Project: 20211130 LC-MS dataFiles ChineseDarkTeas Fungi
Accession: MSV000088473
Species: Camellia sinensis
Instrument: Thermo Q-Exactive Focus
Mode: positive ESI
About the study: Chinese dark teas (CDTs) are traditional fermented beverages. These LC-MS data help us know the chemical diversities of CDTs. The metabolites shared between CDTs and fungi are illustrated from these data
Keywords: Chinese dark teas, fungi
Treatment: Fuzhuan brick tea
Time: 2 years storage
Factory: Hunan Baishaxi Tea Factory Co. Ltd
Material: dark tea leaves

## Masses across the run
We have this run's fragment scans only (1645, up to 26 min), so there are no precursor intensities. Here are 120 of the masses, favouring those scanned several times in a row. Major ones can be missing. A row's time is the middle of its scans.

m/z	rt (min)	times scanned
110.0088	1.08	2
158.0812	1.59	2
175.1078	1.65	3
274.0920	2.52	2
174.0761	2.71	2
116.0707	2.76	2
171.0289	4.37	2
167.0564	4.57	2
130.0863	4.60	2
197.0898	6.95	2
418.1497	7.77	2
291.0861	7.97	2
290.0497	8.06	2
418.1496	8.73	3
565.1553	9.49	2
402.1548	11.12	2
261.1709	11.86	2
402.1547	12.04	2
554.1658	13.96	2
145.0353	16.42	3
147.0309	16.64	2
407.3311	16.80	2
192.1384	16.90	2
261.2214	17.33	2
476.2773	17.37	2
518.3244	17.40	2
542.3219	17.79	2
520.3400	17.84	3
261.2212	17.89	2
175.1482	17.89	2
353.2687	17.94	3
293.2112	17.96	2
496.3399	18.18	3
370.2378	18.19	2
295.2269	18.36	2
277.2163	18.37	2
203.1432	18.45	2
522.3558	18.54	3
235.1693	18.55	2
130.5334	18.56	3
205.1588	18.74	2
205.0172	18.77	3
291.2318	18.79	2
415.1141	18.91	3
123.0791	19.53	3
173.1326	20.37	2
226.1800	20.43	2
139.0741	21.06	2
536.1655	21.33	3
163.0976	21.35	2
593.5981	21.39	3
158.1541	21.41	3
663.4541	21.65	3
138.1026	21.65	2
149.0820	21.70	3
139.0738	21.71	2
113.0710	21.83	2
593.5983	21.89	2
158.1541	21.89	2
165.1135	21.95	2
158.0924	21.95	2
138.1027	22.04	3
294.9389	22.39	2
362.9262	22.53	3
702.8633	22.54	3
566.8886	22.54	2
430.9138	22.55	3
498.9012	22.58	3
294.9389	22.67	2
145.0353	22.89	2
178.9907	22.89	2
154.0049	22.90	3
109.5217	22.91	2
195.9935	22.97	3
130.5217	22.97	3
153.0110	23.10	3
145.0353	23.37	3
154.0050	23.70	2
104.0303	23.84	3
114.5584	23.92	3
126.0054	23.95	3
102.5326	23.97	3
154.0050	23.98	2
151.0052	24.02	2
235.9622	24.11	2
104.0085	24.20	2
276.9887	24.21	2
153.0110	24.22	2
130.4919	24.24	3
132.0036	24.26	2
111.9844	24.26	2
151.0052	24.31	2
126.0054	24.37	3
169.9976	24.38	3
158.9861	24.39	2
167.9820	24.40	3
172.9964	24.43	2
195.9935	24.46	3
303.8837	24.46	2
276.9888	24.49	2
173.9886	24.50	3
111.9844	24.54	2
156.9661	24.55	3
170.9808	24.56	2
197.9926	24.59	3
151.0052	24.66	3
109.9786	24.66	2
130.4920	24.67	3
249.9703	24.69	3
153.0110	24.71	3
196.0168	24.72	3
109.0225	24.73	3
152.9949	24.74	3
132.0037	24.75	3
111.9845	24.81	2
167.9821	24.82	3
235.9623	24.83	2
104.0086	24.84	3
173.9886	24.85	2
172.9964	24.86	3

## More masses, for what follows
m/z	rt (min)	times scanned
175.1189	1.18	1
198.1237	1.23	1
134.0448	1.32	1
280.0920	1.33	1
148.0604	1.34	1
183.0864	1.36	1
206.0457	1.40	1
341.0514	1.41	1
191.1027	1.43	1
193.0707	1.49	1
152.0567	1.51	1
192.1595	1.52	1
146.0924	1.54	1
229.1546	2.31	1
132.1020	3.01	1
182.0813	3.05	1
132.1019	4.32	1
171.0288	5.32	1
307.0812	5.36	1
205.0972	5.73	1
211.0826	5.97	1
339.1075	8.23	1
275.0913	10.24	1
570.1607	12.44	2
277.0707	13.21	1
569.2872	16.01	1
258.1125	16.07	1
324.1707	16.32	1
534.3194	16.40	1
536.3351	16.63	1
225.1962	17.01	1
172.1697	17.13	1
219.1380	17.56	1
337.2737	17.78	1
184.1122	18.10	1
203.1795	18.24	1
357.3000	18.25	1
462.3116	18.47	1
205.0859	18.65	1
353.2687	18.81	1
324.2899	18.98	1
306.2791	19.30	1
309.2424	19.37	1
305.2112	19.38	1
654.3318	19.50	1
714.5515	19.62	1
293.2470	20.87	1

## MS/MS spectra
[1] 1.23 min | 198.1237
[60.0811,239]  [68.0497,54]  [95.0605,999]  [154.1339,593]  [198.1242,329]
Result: [M+H]+ of C9H15N3O2, probably Hercynine, C[N+](C)(C)C(Cc1cnc[nH]1)C(=O)[O-]. (p = 0.71). Class: Carboxylic acids and derivatives.
Peaks: 60.0811 C3H10N+ protonated trimethylamine; 68.0497 C4H6N+; 95.0605 C5H7N2+; 154.1339 C8H16N3+ loss of CO2; 198.1242 C9H16N3O2+ (precursor)
Chance of each structure for C9H15N3O2 [M+H]+: Hercynine, C[N+](C)(C)C(Cc1cnc[nH]1)C(=O)[O-] (0.71); not listed (0.29)

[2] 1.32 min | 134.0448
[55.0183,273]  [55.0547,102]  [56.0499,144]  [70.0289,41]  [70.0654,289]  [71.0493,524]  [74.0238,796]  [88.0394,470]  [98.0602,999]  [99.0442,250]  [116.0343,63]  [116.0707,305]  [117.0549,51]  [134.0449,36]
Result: C4H7NO4, seen as [M+H]+; assigned to Aspartic acid, NC(CC(=O)O)C(=O)O.

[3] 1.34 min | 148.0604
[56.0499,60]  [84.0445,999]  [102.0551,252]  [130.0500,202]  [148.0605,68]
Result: [M+H]+, C5H9NO4, NC(CCC(=O)O)C(=O)O, glutamic acid [level 2].
Peaks: 56.0499 C3H6N+ loss of C2H4O4; 84.0445 C4H6NO+ loss of CH2O2 + H2O; 102.0551 C4H8NO2+ loss of CH2O2; 130.0500 C5H8NO3+ loss of H2O; 148.0605 C5H10NO4+ (precursor)

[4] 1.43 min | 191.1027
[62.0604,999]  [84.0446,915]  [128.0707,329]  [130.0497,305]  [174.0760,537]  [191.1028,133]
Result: Tentatively n5-(2-hydroxyethyl)-l-glutamine, NC(CCC(=O)NCCO)C(=O)O (C7H14N2O4, [M+H]+). (p = 0.64). Class: Carboxylic acids and derivatives.
Peaks: 62.0604 C2H8NO+; 84.0446 C4H6NO+; 128.0707 C6H10NO2+ loss of CH5NO2; 130.0497 C5H8NO3+ loss of C2H7NO; 174.0760 C7H12NO4+ loss of NH3; 191.1028 C7H15N2O4+ (precursor)
Chance of each structure for C7H14N2O4 [M+H]+: n5-(2-hydroxyethyl)-l-glutamine, NC(CCC(=O)NCCO)C(=O)O (0.64); 2-amino-5-(2-aminoethoxy)-5-oxopentanoic acid, NCCOC(=O)CCC(N)C(=O)O (0.12); not listed (0.24)

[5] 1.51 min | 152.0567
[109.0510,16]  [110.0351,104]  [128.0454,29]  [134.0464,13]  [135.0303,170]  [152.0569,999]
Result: C5H5N5O, seen as [M+H]+. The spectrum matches guanine, c1(N)nc(=O)c2[nH]cnc2[nH]1 (MSI level 2). Stereochemistry is not determined.
Peaks: 109.0510 C4H5N4+ loss of HNCO; 110.0351 C4H4N3O+ loss of CH2N2; 134.0464 C5H4N5+ loss of H2O; 135.0303 C5H3N4O+ loss of NH3; 152.0569 C5H6N5O+ (precursor)

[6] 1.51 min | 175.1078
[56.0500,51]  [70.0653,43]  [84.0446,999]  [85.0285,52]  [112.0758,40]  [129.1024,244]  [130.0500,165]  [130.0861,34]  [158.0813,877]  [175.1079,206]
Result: [M+H]+ of C7H14N2O3, probably Theanine, CCNC(=O)CCC(N)C(=O)O. (p = 0.88).
Peaks: 56.0500 C3H6N+; 70.0653 C4H8N+; 84.0446 C4H6NO+ loss of C3H9NO2; 85.0285 C4H5O2+ loss of C3H10N2O; 129.1024 C6H13N2O+ loss of CH2O2; 130.0500 C5H8NO3+ loss of C2H7N; 158.0813 C7H12NO3+ loss of NH3; 175.1079 C7H15N2O3+ (precursor)
Chance of each structure for C7H14N2O3 [M+H]+: Theanine, CCNC(=O)CCC(N)C(=O)O (0.88); not listed (0.12)

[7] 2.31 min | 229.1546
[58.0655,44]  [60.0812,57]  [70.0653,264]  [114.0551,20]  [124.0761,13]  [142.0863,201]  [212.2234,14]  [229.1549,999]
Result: Tentatively Tmap, CC(C(=O)N1CCCC1C(=O)[O-])[N+](C)(C)C or a related isomer (C11H21N2O3, [M]+). (p = 0.51).
Peaks: 58.0655 C3H8N+; 60.0812 C3H10N+; 70.0653 C4H8N+; 114.0551 C5H8NO2+; 124.0761 C7H10NO+; 142.0863 C7H12NO2+ loss of C4H9NO; 229.1549 C11H21N2O3+ (precursor)
Chance of each structure for C11H20N2O3 [M]+: Tmap, CC(C(=O)N1CCCC1C(=O)[O-])[N+](C)(C)C (0.41); not listed (0.59)

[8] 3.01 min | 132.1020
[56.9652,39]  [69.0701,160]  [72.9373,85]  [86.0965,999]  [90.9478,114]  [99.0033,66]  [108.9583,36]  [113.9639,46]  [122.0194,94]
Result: Tentatively Isoleucine, CCC(C)C(N)C(=O)O or a related isomer (C6H13NO2, [M+H]+). (p = 0.61). Class: Carboxylic acids and derivatives.
Peaks: 69.0701 C5H9+ loss of CH5NO2; 86.0965 C5H12N+ loss of CH2O2

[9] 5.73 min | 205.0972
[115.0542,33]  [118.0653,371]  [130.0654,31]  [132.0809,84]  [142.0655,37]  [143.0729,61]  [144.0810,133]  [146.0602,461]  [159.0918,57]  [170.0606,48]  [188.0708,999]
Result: Tryptophan, C11H12N2O2, [M+H]+, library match (level 2). SMILES NC(Cc1c[nH]c2ccccc12)C(=O)O Stereochemistry is not determined.
Peaks: 115.0542 C9H7+ loss of C2H6N2O2; 118.0653 C8H8N+ (*c1c[nH]c2ccccc12); 130.0654 C9H8N+ indolylmethyl (quinolinium); 132.0809 C9H10N+ (*Cc1c[nH]c2ccccc12); 142.0655 C10H8N+ loss of CH5NO2; 144.0810 C10H10N+ loss of CH3NO2; 146.0602 C9H8NO+ loss of C2H5NO; 159.0918 C10H11N2+ tryptophan immonium; 170.0606 C11H8NO+ loss of H2O + NH3; 188.0708 C11H10NO2+ loss of NH3

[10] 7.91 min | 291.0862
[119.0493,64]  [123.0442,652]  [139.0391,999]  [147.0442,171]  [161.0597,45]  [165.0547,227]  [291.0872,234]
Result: C15H14O6, seen as [M+H]+. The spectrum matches epicatechin, C1(O)Cc2c(O)cc(O)cc2OC1c1ccc(O)c(O)c1 (MSI level 2). The isomer 3`,4,4`,5,7-Pentahydroxyflavan (Oc1cc(O)c2c(c1)OC(c1ccc(O)c(O)c1)CC2O) fits about as well.
Peaks: 119.0493 C8H7O+; 123.0442 C7H7O2+; 139.0391 C7H7O3+; 147.0442 C9H7O2+; 161.0597 C10H9O2+; 165.0547 C9H9O3+; 291.0872 C15H15O6+ (precursor)

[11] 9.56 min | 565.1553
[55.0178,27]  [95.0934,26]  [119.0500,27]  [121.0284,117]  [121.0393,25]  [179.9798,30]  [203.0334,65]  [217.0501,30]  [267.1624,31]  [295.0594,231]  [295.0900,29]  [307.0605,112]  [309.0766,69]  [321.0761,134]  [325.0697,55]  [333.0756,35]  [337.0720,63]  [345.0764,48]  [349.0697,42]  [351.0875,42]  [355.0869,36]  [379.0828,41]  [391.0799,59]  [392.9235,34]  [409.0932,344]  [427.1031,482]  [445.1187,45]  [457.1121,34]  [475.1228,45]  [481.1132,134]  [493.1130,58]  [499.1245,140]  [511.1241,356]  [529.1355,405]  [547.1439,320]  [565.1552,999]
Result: [M+H]+ of C26H28O14: Isoschaftoside, O=c1cc(-c2ccc(O)cc2)oc2c(C3OC(CO)C(O)C(O)C3O)c(O)c(C3OCC(O)C(O)C3O)c(O)c12, or an isomer much like it. (p = 0.99).
Peaks: 55.0178 C3H3O+; 119.0500 C8H7O+; 121.0284 C7H5O2+; 203.0334 C11H7O4+; 217.0501 C12H9O4+; 307.0605 C18H11O5+; 309.0766 C18H13O5+; 321.0761 C19H13O5+; 337.0720 C19H13O6+; 351.0875 C20H15O6+; 355.0869 C12H19O12+; 427.1031 C22H19O9+; 475.1228 C23H23O11+ loss of C3H6O3; 481.1132 C25H21O10+; 493.1130 C26H21O10+; 499.1245 C25H23O11+; 511.1241 C26H23O11+ loss of 3 H2O; 529.1355 C26H25O12+ loss of 2 H2O; 547.1439 C26H27O13+ loss of H2O; 565.1552 C26H29O14+ (precursor)

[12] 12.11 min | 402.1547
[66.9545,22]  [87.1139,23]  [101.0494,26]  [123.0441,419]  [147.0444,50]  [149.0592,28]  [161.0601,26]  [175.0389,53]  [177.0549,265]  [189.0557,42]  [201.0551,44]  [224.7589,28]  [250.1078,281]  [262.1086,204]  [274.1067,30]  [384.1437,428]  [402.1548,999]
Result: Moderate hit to Puerins I-IV, CCN1C(=O)CCC1c1c(O)cc(O)c2c1OC(c1ccc(O)c(O)c1)C(O)C2; C21H23NO7 as [M+H]+. The formula is firmer than the structure.
Peaks: 123.0441 C7H7O2+; 161.0601 C10H9O2+; 175.0389 C10H7O3+; 177.0549 C10H9O3+; 189.0557 C11H9O3+; 250.1078 C13H16NO4+; 262.1086 C14H16NO4+; 384.1437 C21H22NO6+ loss of H2O; 402.1548 C21H24NO7+ (precursor)

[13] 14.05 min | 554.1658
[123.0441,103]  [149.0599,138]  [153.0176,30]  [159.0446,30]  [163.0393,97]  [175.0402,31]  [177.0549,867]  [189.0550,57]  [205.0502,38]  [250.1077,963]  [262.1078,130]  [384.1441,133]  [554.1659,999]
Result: C28H27NO11, [M+H]+: Purines I-IV gallate or an isomer (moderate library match). CCN1C(=O)CCC1c1c(O)cc(O)c2c1OC(c1ccc(O)c(O)c1)C(OC(=O)c1cc(O)c(O)c(O)c1)C2.
Peaks: 123.0441 C7H7O2+; 153.0176 C7H5O4+; 177.0549 C10H9O3+; 189.0550 C11H9O3+; 205.0502 C11H9O4+; 250.1077 C13H16NO4+; 262.1078 C14H16NO4+; 384.1441 C21H22NO6+; 554.1659 C28H28NO11+ (precursor)

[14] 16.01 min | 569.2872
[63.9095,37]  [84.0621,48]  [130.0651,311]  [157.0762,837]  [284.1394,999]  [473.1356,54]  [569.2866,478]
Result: Tentatively Eurocristatine, CC(C)C1NC(=O)C2CC3(C45CC6C(=O)NC(C(C)C)C(=O)N6C4Nc4ccccc45)c4ccccc4NC3N2C1=O or a related isomer (C32H36N6O4, [M+H]+). (p = 0.68).
Peaks: 130.0651 C9H8N+; 157.0762 C10H9N2+; 284.1394 C16H18N3O2+; 569.2866 C32H37N6O4+ (precursor)

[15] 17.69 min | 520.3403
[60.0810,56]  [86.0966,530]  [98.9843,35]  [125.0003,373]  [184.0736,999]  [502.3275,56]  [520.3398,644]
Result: C26H50NO7P, seen as [M+H]+: LPC 18:2. Double-bond position and branching are not determined.
Peaks: 86.0966 C5H12N+; 98.9843 H4O4P+; 125.0003 C2H6O4P+; 184.0736 C5H15NO4P+; 520.3398 C26H51NO7P+ (precursor)

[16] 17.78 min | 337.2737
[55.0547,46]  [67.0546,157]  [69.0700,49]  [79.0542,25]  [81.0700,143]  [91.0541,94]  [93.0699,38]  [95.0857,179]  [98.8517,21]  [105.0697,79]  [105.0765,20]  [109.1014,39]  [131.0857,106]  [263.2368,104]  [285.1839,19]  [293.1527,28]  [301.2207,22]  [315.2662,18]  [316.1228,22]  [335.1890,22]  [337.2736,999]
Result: A weak lead: MG 18:2, C21H38O4, [M+H-H2O]+. This scan alone may not settle the call. (p = 0.66).
Peaks: 55.0547 C4H7+; 67.0546 C5H7+; 69.0700 C5H9+; 79.0542 C6H7+; 81.0700 C6H9+; 91.0541 C7H7+; 93.0699 C7H9+; 95.0857 C7H11+; 105.0697 C8H9+; 109.1014 C8H13+; 131.0857 C10H11+; 263.2368 C18H31O+ loss of C3H6O2; 337.2736 C21H37O3+ (precursor)

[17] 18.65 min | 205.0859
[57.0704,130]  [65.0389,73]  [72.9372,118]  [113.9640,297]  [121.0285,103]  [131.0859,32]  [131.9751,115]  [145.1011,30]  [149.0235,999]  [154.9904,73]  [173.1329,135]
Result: [M+H-H2O]+ of C12H14O4, probably Monobutyl phthalate, CCCCOC(=O)c1ccccc1C(=O)O. (p = 0.72). Class: Benzene and substituted derivatives.
Peaks: 57.0704 C4H9+ (*CCCC); 65.0389 C5H5+; 121.0285 C7H5O2+ (*c1ccccc1C(=O)O); 149.0235 C8H5O3+ (*C(=O)c1ccccc1C(=O)O)
Chance of each structure for C12H14O4 [M+H-H2O]+: Monobutyl phthalate, CCCCOC(=O)c1ccccc1C(=O)O (0.72); not listed (0.28)

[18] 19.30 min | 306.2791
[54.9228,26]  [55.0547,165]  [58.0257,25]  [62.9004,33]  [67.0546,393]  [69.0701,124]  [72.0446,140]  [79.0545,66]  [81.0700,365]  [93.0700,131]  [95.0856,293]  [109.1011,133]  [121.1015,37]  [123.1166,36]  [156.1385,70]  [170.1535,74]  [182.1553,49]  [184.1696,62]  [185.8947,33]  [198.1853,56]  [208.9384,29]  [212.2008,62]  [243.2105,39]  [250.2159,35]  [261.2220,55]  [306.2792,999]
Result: A weak lead: FA 18:3 amide of ethylamine, C20H35NO, [M+H]+. (p = 0.56).
Peaks: 55.0547 C4H7+; 67.0546 C5H7+; 69.0701 C5H9+; 72.0446 C3H6NO+; 79.0545 C6H7+; 81.0700 C6H9+; 93.0700 C7H9+; 95.0856 C7H11+; 109.1011 C8H13+; 121.1015 C9H13+; 123.1166 C9H15+; 156.1385 C9H18NO+; 170.1535 C10H20NO+; 184.1696 C11H22NO+; 198.1853 C12H24NO+; 212.2008 C13H26NO+ loss of C7H10; 243.2105 C18H27+; 250.2159 C16H28NO+ loss of C4H8; 261.2220 C18H29O+ loss of C2H7N; 306.2792 C20H36NO+ (precursor)

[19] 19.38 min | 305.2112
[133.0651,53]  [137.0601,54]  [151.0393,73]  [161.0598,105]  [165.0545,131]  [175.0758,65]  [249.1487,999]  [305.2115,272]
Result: Level 3: C19H28O3 | [M+H]+ | Flavoglaucin or isomer | CCCCCCCc1c(O)cc(CC=C(C)C)c(O)c1C=O Ambiguous: CCCC=CCCc1c(O)cc(CCC(C)C)c(O)c1C=O fits too.
Peaks: 133.0651 C9H9O+; 137.0601 C8H9O2+; 151.0393 C8H7O3+; 161.0598 C10H9O2+; 165.0545 C9H9O3+; 175.0758 C11H11O2+; 249.1487 C15H21O3+ loss of C4H8; 305.2115 C19H29O3+ (precursor)

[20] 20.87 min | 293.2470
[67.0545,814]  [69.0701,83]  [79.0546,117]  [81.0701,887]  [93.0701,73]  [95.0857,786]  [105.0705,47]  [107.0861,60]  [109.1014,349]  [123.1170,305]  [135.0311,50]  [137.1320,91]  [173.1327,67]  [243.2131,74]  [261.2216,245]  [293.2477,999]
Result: Likely the lipid FA 18:3 methyl ester (C19H32O2, [M+H]+). (p = 0.73).
Peaks: 67.0545 C5H7+; 69.0701 C5H9+; 79.0546 C6H7+; 81.0701 C6H9+; 93.0701 C7H9+; 95.0857 C7H11+; 105.0705 C8H9+; 107.0861 C8H11+; 109.1014 C8H13+; 123.1170 C9H15+; 137.1320 C10H17+; 261.2216 C18H29O+ loss of CH4O; 293.2477 C19H33O2+ (precursor)

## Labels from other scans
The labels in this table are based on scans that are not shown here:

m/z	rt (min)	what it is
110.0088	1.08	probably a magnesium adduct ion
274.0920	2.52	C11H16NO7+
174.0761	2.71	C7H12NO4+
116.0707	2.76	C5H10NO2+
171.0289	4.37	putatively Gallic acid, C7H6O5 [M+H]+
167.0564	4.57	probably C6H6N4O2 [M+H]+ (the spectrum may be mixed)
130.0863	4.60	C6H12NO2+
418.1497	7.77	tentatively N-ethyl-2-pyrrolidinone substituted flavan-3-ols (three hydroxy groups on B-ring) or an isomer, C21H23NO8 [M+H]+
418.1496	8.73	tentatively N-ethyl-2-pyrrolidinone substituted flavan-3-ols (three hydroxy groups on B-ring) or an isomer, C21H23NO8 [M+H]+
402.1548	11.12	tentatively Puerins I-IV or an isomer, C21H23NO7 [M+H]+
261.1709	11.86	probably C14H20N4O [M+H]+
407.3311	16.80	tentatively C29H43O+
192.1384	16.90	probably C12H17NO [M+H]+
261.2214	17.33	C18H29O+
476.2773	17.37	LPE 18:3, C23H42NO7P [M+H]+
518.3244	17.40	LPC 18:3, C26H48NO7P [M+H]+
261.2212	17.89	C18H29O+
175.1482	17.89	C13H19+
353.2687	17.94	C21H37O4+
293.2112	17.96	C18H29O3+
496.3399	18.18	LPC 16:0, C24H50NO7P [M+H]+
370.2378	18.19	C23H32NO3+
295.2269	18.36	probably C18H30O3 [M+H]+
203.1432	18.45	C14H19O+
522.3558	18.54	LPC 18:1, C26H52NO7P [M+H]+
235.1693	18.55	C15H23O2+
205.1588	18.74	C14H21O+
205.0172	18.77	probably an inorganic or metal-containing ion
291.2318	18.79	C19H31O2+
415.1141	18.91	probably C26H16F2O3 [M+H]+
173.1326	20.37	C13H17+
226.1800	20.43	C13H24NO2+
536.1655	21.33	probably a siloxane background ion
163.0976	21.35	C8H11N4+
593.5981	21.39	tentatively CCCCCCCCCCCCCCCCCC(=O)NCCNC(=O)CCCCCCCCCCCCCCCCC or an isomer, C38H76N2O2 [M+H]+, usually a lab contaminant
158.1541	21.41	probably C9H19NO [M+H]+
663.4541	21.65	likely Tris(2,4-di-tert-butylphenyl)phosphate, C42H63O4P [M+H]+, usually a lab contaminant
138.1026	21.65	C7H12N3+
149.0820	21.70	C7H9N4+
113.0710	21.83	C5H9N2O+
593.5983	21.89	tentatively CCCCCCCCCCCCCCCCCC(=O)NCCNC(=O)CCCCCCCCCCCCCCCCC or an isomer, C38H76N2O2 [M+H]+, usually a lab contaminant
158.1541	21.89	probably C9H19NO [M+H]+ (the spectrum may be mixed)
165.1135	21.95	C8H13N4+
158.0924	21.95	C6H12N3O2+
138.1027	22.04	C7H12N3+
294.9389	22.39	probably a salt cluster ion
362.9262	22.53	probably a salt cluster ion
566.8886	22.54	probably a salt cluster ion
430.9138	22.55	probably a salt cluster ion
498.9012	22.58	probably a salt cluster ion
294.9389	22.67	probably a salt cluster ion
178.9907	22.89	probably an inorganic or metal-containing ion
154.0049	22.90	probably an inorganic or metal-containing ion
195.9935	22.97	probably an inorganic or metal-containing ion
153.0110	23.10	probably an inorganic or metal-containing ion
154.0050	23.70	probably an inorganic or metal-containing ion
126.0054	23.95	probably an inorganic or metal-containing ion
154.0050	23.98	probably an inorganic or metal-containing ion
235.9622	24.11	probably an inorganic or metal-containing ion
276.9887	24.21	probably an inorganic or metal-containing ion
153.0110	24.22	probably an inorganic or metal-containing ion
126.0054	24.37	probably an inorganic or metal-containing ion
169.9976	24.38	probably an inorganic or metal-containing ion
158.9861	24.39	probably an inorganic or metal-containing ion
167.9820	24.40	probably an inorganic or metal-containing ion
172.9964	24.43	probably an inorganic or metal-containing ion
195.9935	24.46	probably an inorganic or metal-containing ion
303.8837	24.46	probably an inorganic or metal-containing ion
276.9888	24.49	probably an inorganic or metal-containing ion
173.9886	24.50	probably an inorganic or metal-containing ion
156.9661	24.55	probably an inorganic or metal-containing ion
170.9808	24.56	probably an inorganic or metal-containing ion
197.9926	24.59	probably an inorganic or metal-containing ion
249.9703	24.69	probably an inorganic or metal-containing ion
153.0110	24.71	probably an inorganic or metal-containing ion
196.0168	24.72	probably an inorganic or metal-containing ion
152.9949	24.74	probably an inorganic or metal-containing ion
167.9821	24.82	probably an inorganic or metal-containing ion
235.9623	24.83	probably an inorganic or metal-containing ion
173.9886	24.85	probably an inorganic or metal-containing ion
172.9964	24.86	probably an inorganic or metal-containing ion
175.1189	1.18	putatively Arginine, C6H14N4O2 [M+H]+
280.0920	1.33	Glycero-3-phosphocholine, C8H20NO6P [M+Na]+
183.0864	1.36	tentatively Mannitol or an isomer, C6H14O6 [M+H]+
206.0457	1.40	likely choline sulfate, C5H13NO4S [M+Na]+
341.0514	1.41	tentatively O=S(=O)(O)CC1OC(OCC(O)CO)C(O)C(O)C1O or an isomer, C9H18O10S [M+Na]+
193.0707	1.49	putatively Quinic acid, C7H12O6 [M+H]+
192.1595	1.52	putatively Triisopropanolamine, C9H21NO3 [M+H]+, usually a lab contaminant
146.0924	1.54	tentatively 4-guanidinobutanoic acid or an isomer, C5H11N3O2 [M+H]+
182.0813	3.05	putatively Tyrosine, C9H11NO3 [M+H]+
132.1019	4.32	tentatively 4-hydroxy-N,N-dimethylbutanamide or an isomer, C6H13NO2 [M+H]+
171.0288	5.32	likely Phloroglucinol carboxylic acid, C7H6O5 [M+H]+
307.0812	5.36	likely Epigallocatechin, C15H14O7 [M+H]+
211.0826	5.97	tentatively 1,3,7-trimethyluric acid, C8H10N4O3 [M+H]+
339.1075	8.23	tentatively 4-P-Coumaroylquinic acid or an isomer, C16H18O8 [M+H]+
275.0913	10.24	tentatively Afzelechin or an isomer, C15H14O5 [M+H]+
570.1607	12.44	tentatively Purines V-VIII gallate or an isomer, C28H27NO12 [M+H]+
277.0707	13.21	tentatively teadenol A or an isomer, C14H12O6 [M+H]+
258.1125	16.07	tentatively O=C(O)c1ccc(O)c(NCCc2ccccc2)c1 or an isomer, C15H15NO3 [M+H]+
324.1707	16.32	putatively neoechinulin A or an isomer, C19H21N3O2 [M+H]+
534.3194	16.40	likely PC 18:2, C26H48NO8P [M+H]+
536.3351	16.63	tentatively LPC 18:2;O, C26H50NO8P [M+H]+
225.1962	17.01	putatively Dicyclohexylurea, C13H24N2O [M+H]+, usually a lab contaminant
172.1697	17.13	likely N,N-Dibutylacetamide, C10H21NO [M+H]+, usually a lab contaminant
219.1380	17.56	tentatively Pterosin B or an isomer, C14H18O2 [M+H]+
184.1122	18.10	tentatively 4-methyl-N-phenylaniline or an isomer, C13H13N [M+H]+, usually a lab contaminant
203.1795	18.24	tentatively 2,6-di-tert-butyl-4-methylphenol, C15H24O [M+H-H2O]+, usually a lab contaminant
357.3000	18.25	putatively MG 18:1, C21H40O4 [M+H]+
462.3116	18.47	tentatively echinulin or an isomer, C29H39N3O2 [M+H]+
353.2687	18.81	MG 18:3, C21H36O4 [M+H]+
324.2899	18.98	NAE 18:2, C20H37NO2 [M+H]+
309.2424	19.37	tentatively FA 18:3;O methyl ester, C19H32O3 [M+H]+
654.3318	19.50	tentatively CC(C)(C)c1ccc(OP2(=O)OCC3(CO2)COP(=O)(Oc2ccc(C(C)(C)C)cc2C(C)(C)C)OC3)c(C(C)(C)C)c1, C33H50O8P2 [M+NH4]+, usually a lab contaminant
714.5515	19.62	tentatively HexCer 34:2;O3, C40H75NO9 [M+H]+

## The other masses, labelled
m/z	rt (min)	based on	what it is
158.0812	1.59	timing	probably [M+H-NH3]+ of the molecule that gives 175.1078 (likely Theanine)
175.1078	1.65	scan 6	likely Theanine, C7H14N2O3 [M+H]+
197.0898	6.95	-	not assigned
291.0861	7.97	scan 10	putatively epicatechin or an isomer, C15H14O6 [M+H]+
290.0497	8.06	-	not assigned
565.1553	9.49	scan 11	Isoschaftoside or an isomer, C26H28O14 [M+H]+
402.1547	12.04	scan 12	tentatively Puerins I-IV or an isomer, C21H23NO7 [M+H]+
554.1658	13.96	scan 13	tentatively Purines I-IV gallate or an isomer, C28H27NO11 [M+H]+
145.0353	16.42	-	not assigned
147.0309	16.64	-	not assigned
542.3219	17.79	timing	probably [M+Na]+ of the molecule that gives 520.3400 (putatively LPC 18:2)
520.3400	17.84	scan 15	putatively LPC 18:2, C26H50NO7P [M+H]+
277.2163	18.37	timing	probably [M+H-H2O]+ of the molecule that gives 295.2269 (C18H30O3)
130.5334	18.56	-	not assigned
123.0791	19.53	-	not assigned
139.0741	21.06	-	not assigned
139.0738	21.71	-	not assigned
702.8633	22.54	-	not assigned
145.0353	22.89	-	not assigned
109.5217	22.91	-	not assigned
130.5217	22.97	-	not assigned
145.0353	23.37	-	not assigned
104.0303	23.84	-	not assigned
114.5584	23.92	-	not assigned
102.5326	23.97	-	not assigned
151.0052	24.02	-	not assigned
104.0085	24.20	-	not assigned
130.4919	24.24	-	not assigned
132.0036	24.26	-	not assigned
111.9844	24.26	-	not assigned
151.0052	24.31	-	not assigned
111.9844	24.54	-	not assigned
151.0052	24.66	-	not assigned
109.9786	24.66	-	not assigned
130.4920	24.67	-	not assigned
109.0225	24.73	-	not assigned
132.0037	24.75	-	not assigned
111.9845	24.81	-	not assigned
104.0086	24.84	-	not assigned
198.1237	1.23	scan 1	likely Hercynine, C9H15N3O2 [M+H]+
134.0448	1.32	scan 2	likely Aspartic acid, C4H7NO4 [M+H]+
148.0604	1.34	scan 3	putatively glutamic acid, C5H9NO4 [M+H]+
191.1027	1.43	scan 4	tentatively n5-(2-hydroxyethyl)-l-glutamine, C7H14N2O4 [M+H]+
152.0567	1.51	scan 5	putatively guanine, C5H5N5O [M+H]+
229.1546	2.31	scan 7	tentatively Tmap or an isomer, C11H21N2O3 [M]+
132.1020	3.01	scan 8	tentatively Isoleucine or an isomer, C6H13NO2 [M+H]+
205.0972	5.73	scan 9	putatively Tryptophan, C11H12N2O2 [M+H]+
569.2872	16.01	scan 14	tentatively Eurocristatine or an isomer, C32H36N6O4 [M+H]+
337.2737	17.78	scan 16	tentatively MG 18:2, C21H38O4 [M+H-H2O]+
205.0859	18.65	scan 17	likely Monobutyl phthalate, C12H14O4 [M+H-H2O]+, usually a lab contaminant
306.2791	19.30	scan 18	tentatively FA 18:3 amide of ethylamine, C20H35NO [M+H]+
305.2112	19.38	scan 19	tentatively Flavoglaucin or an isomer, C19H28O3 [M+H]+
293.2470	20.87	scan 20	likely FA 18:3 methyl ester, C19H32O2 [M+H]+

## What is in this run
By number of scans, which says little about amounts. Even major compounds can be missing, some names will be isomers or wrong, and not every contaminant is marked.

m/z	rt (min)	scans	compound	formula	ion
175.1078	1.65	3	likely Theanine	C7H14N2O3	[M+H]+
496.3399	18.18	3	LPC 16:0	C24H50NO7P	[M+H]+
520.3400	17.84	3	putatively LPC 18:2	C26H50NO7P	[M+H]+
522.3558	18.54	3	LPC 18:1	C26H52NO7P	[M+H]+
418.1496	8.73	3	tentatively N-ethyl-2-pyrrolidinone substituted flavan-3-ols (three hydroxy groups on B-ring) or an isomer	C21H23NO8	[M+H]+
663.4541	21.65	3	likely Tris(2,4-di-tert-butylphenyl)phosphate, usually a lab contaminant	C42H63O4P	[M+H]+
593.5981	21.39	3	tentatively CCCCCCCCCCCCCCCCCC(=O)NCCNC(=O)CCCCCCCCCCCCCCCCC or an isomer, usually a lab contaminant	C38H76N2O2	[M+H]+
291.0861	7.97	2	putatively epicatechin or an isomer	C15H14O6	[M+H]+
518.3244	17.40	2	LPC 18:3	C26H48NO7P	[M+H]+
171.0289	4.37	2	putatively Gallic acid	C7H6O5	[M+H]+
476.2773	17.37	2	LPE 18:3	C23H42NO7P	[M+H]+
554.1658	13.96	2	tentatively Purines I-IV gallate or an isomer	C28H27NO11	[M+H]+
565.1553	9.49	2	Isoschaftoside or an isomer	C26H28O14	[M+H]+
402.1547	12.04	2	tentatively Puerins I-IV or an isomer	C21H23NO7	[M+H]+
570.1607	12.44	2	tentatively Purines V-VIII gallate or an isomer	C28H27NO12	[M+H]+
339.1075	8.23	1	tentatively 4-P-Coumaroylquinic acid or an isomer	C16H18O8	[M+H]+
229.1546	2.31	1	tentatively Tmap or an isomer	C11H21N2O3	[M]+
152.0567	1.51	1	putatively guanine	C5H5N5O	[M+H]+
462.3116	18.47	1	tentatively echinulin or an isomer	C29H39N3O2	[M+H]+
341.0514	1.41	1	tentatively O=S(=O)(O)CC1OC(OCC(O)CO)C(O)C(O)C1O or an isomer	C9H18O10S	[M+Na]+
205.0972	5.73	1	putatively Tryptophan	C11H12N2O2	[M+H]+
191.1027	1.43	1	tentatively n5-(2-hydroxyethyl)-l-glutamine	C7H14N2O4	[M+H]+
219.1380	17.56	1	tentatively Pterosin B or an isomer	C14H18O2	[M+H]+
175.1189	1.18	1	putatively Arginine	C6H14N4O2	[M+H]+
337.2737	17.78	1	tentatively MG 18:2	C21H38O4	[M+H-H2O]+
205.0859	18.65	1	likely Monobutyl phthalate, usually a lab contaminant	C12H14O4	[M+H-H2O]+
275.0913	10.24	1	tentatively Afzelechin or an isomer	C15H14O5	[M+H]+
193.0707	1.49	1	putatively Quinic acid	C7H12O6	[M+H]+
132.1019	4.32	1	tentatively 4-hydroxy-N,N-dimethylbutanamide or an isomer	C6H13NO2	[M+H]+
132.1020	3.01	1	tentatively Isoleucine or an isomer	C6H13NO2	[M+H]+
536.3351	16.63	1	tentatively LPC 18:2;O	C26H50NO8P	[M+H]+
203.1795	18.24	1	tentatively 2,6-di-tert-butyl-4-methylphenol, usually a lab contaminant	C15H24O	[M+H-H2O]+
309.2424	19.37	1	tentatively FA 18:3;O methyl ester	C19H32O3	[M+H]+
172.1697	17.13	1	likely N,N-Dibutylacetamide, usually a lab contaminant	C10H21NO	[M+H]+
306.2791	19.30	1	tentatively FA 18:3 amide of ethylamine	C20H35NO	[M+H]+
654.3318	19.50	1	tentatively CC(C)(C)c1ccc(OP2(=O)OCC3(CO2)COP(=O)(Oc2ccc(C(C)(C)C)cc2C(C)(C)C)OC3)c(C(C)(C)C)c1, usually a lab contaminant	C33H50O8P2	[M+NH4]+
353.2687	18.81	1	MG 18:3	C21H36O4	[M+H]+
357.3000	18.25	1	putatively MG 18:1	C21H40O4	[M+H]+
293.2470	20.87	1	likely FA 18:3 methyl ester	C19H32O2	[M+H]+
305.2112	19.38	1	tentatively Flavoglaucin or an isomer	C19H28O3	[M+H]+
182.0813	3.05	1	putatively Tyrosine	C9H11NO3	[M+H]+
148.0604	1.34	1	putatively glutamic acid	C5H9NO4	[M+H]+
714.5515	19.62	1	tentatively HexCer 34:2;O3	C40H75NO9	[M+H]+
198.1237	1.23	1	likely Hercynine	C9H15N3O2	[M+H]+
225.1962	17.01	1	putatively Dicyclohexylurea, usually a lab contaminant	C13H24N2O	[M+H]+
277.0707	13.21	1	tentatively teadenol A or an isomer	C14H12O6	[M+H]+
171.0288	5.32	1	likely Phloroglucinol carboxylic acid	C7H6O5	[M+H]+
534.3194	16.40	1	likely PC 18:2	C26H48NO8P	[M+H]+
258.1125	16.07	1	tentatively O=C(O)c1ccc(O)c(NCCc2ccccc2)c1 or an isomer	C15H15NO3	[M+H]+
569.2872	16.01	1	tentatively Eurocristatine or an isomer	C32H36N6O4	[M+H]+
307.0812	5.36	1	likely Epigallocatechin	C15H14O7	[M+H]+
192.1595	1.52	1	putatively Triisopropanolamine, usually a lab contaminant	C9H21NO3	[M+H]+
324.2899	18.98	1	NAE 18:2	C20H37NO2	[M+H]+
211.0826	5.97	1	tentatively 1,3,7-trimethyluric acid	C8H10N4O3	[M+H]+
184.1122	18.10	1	tentatively 4-methyl-N-phenylaniline or an isomer, usually a lab contaminant	C13H13N	[M+H]+
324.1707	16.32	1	putatively neoechinulin A or an isomer	C19H21N3O2	[M+H]+
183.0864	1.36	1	tentatively Mannitol or an isomer	C6H14O6	[M+H]+
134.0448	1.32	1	likely Aspartic acid	C4H7NO4	[M+H]+
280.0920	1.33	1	Glycero-3-phosphocholine	C8H20NO6P	[M+Na]+
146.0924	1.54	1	tentatively 4-guanidinobutanoic acid or an isomer	C5H11N3O2	[M+H]+
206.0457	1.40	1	likely choline sulfate	C5H13NO4S	[M+Na]+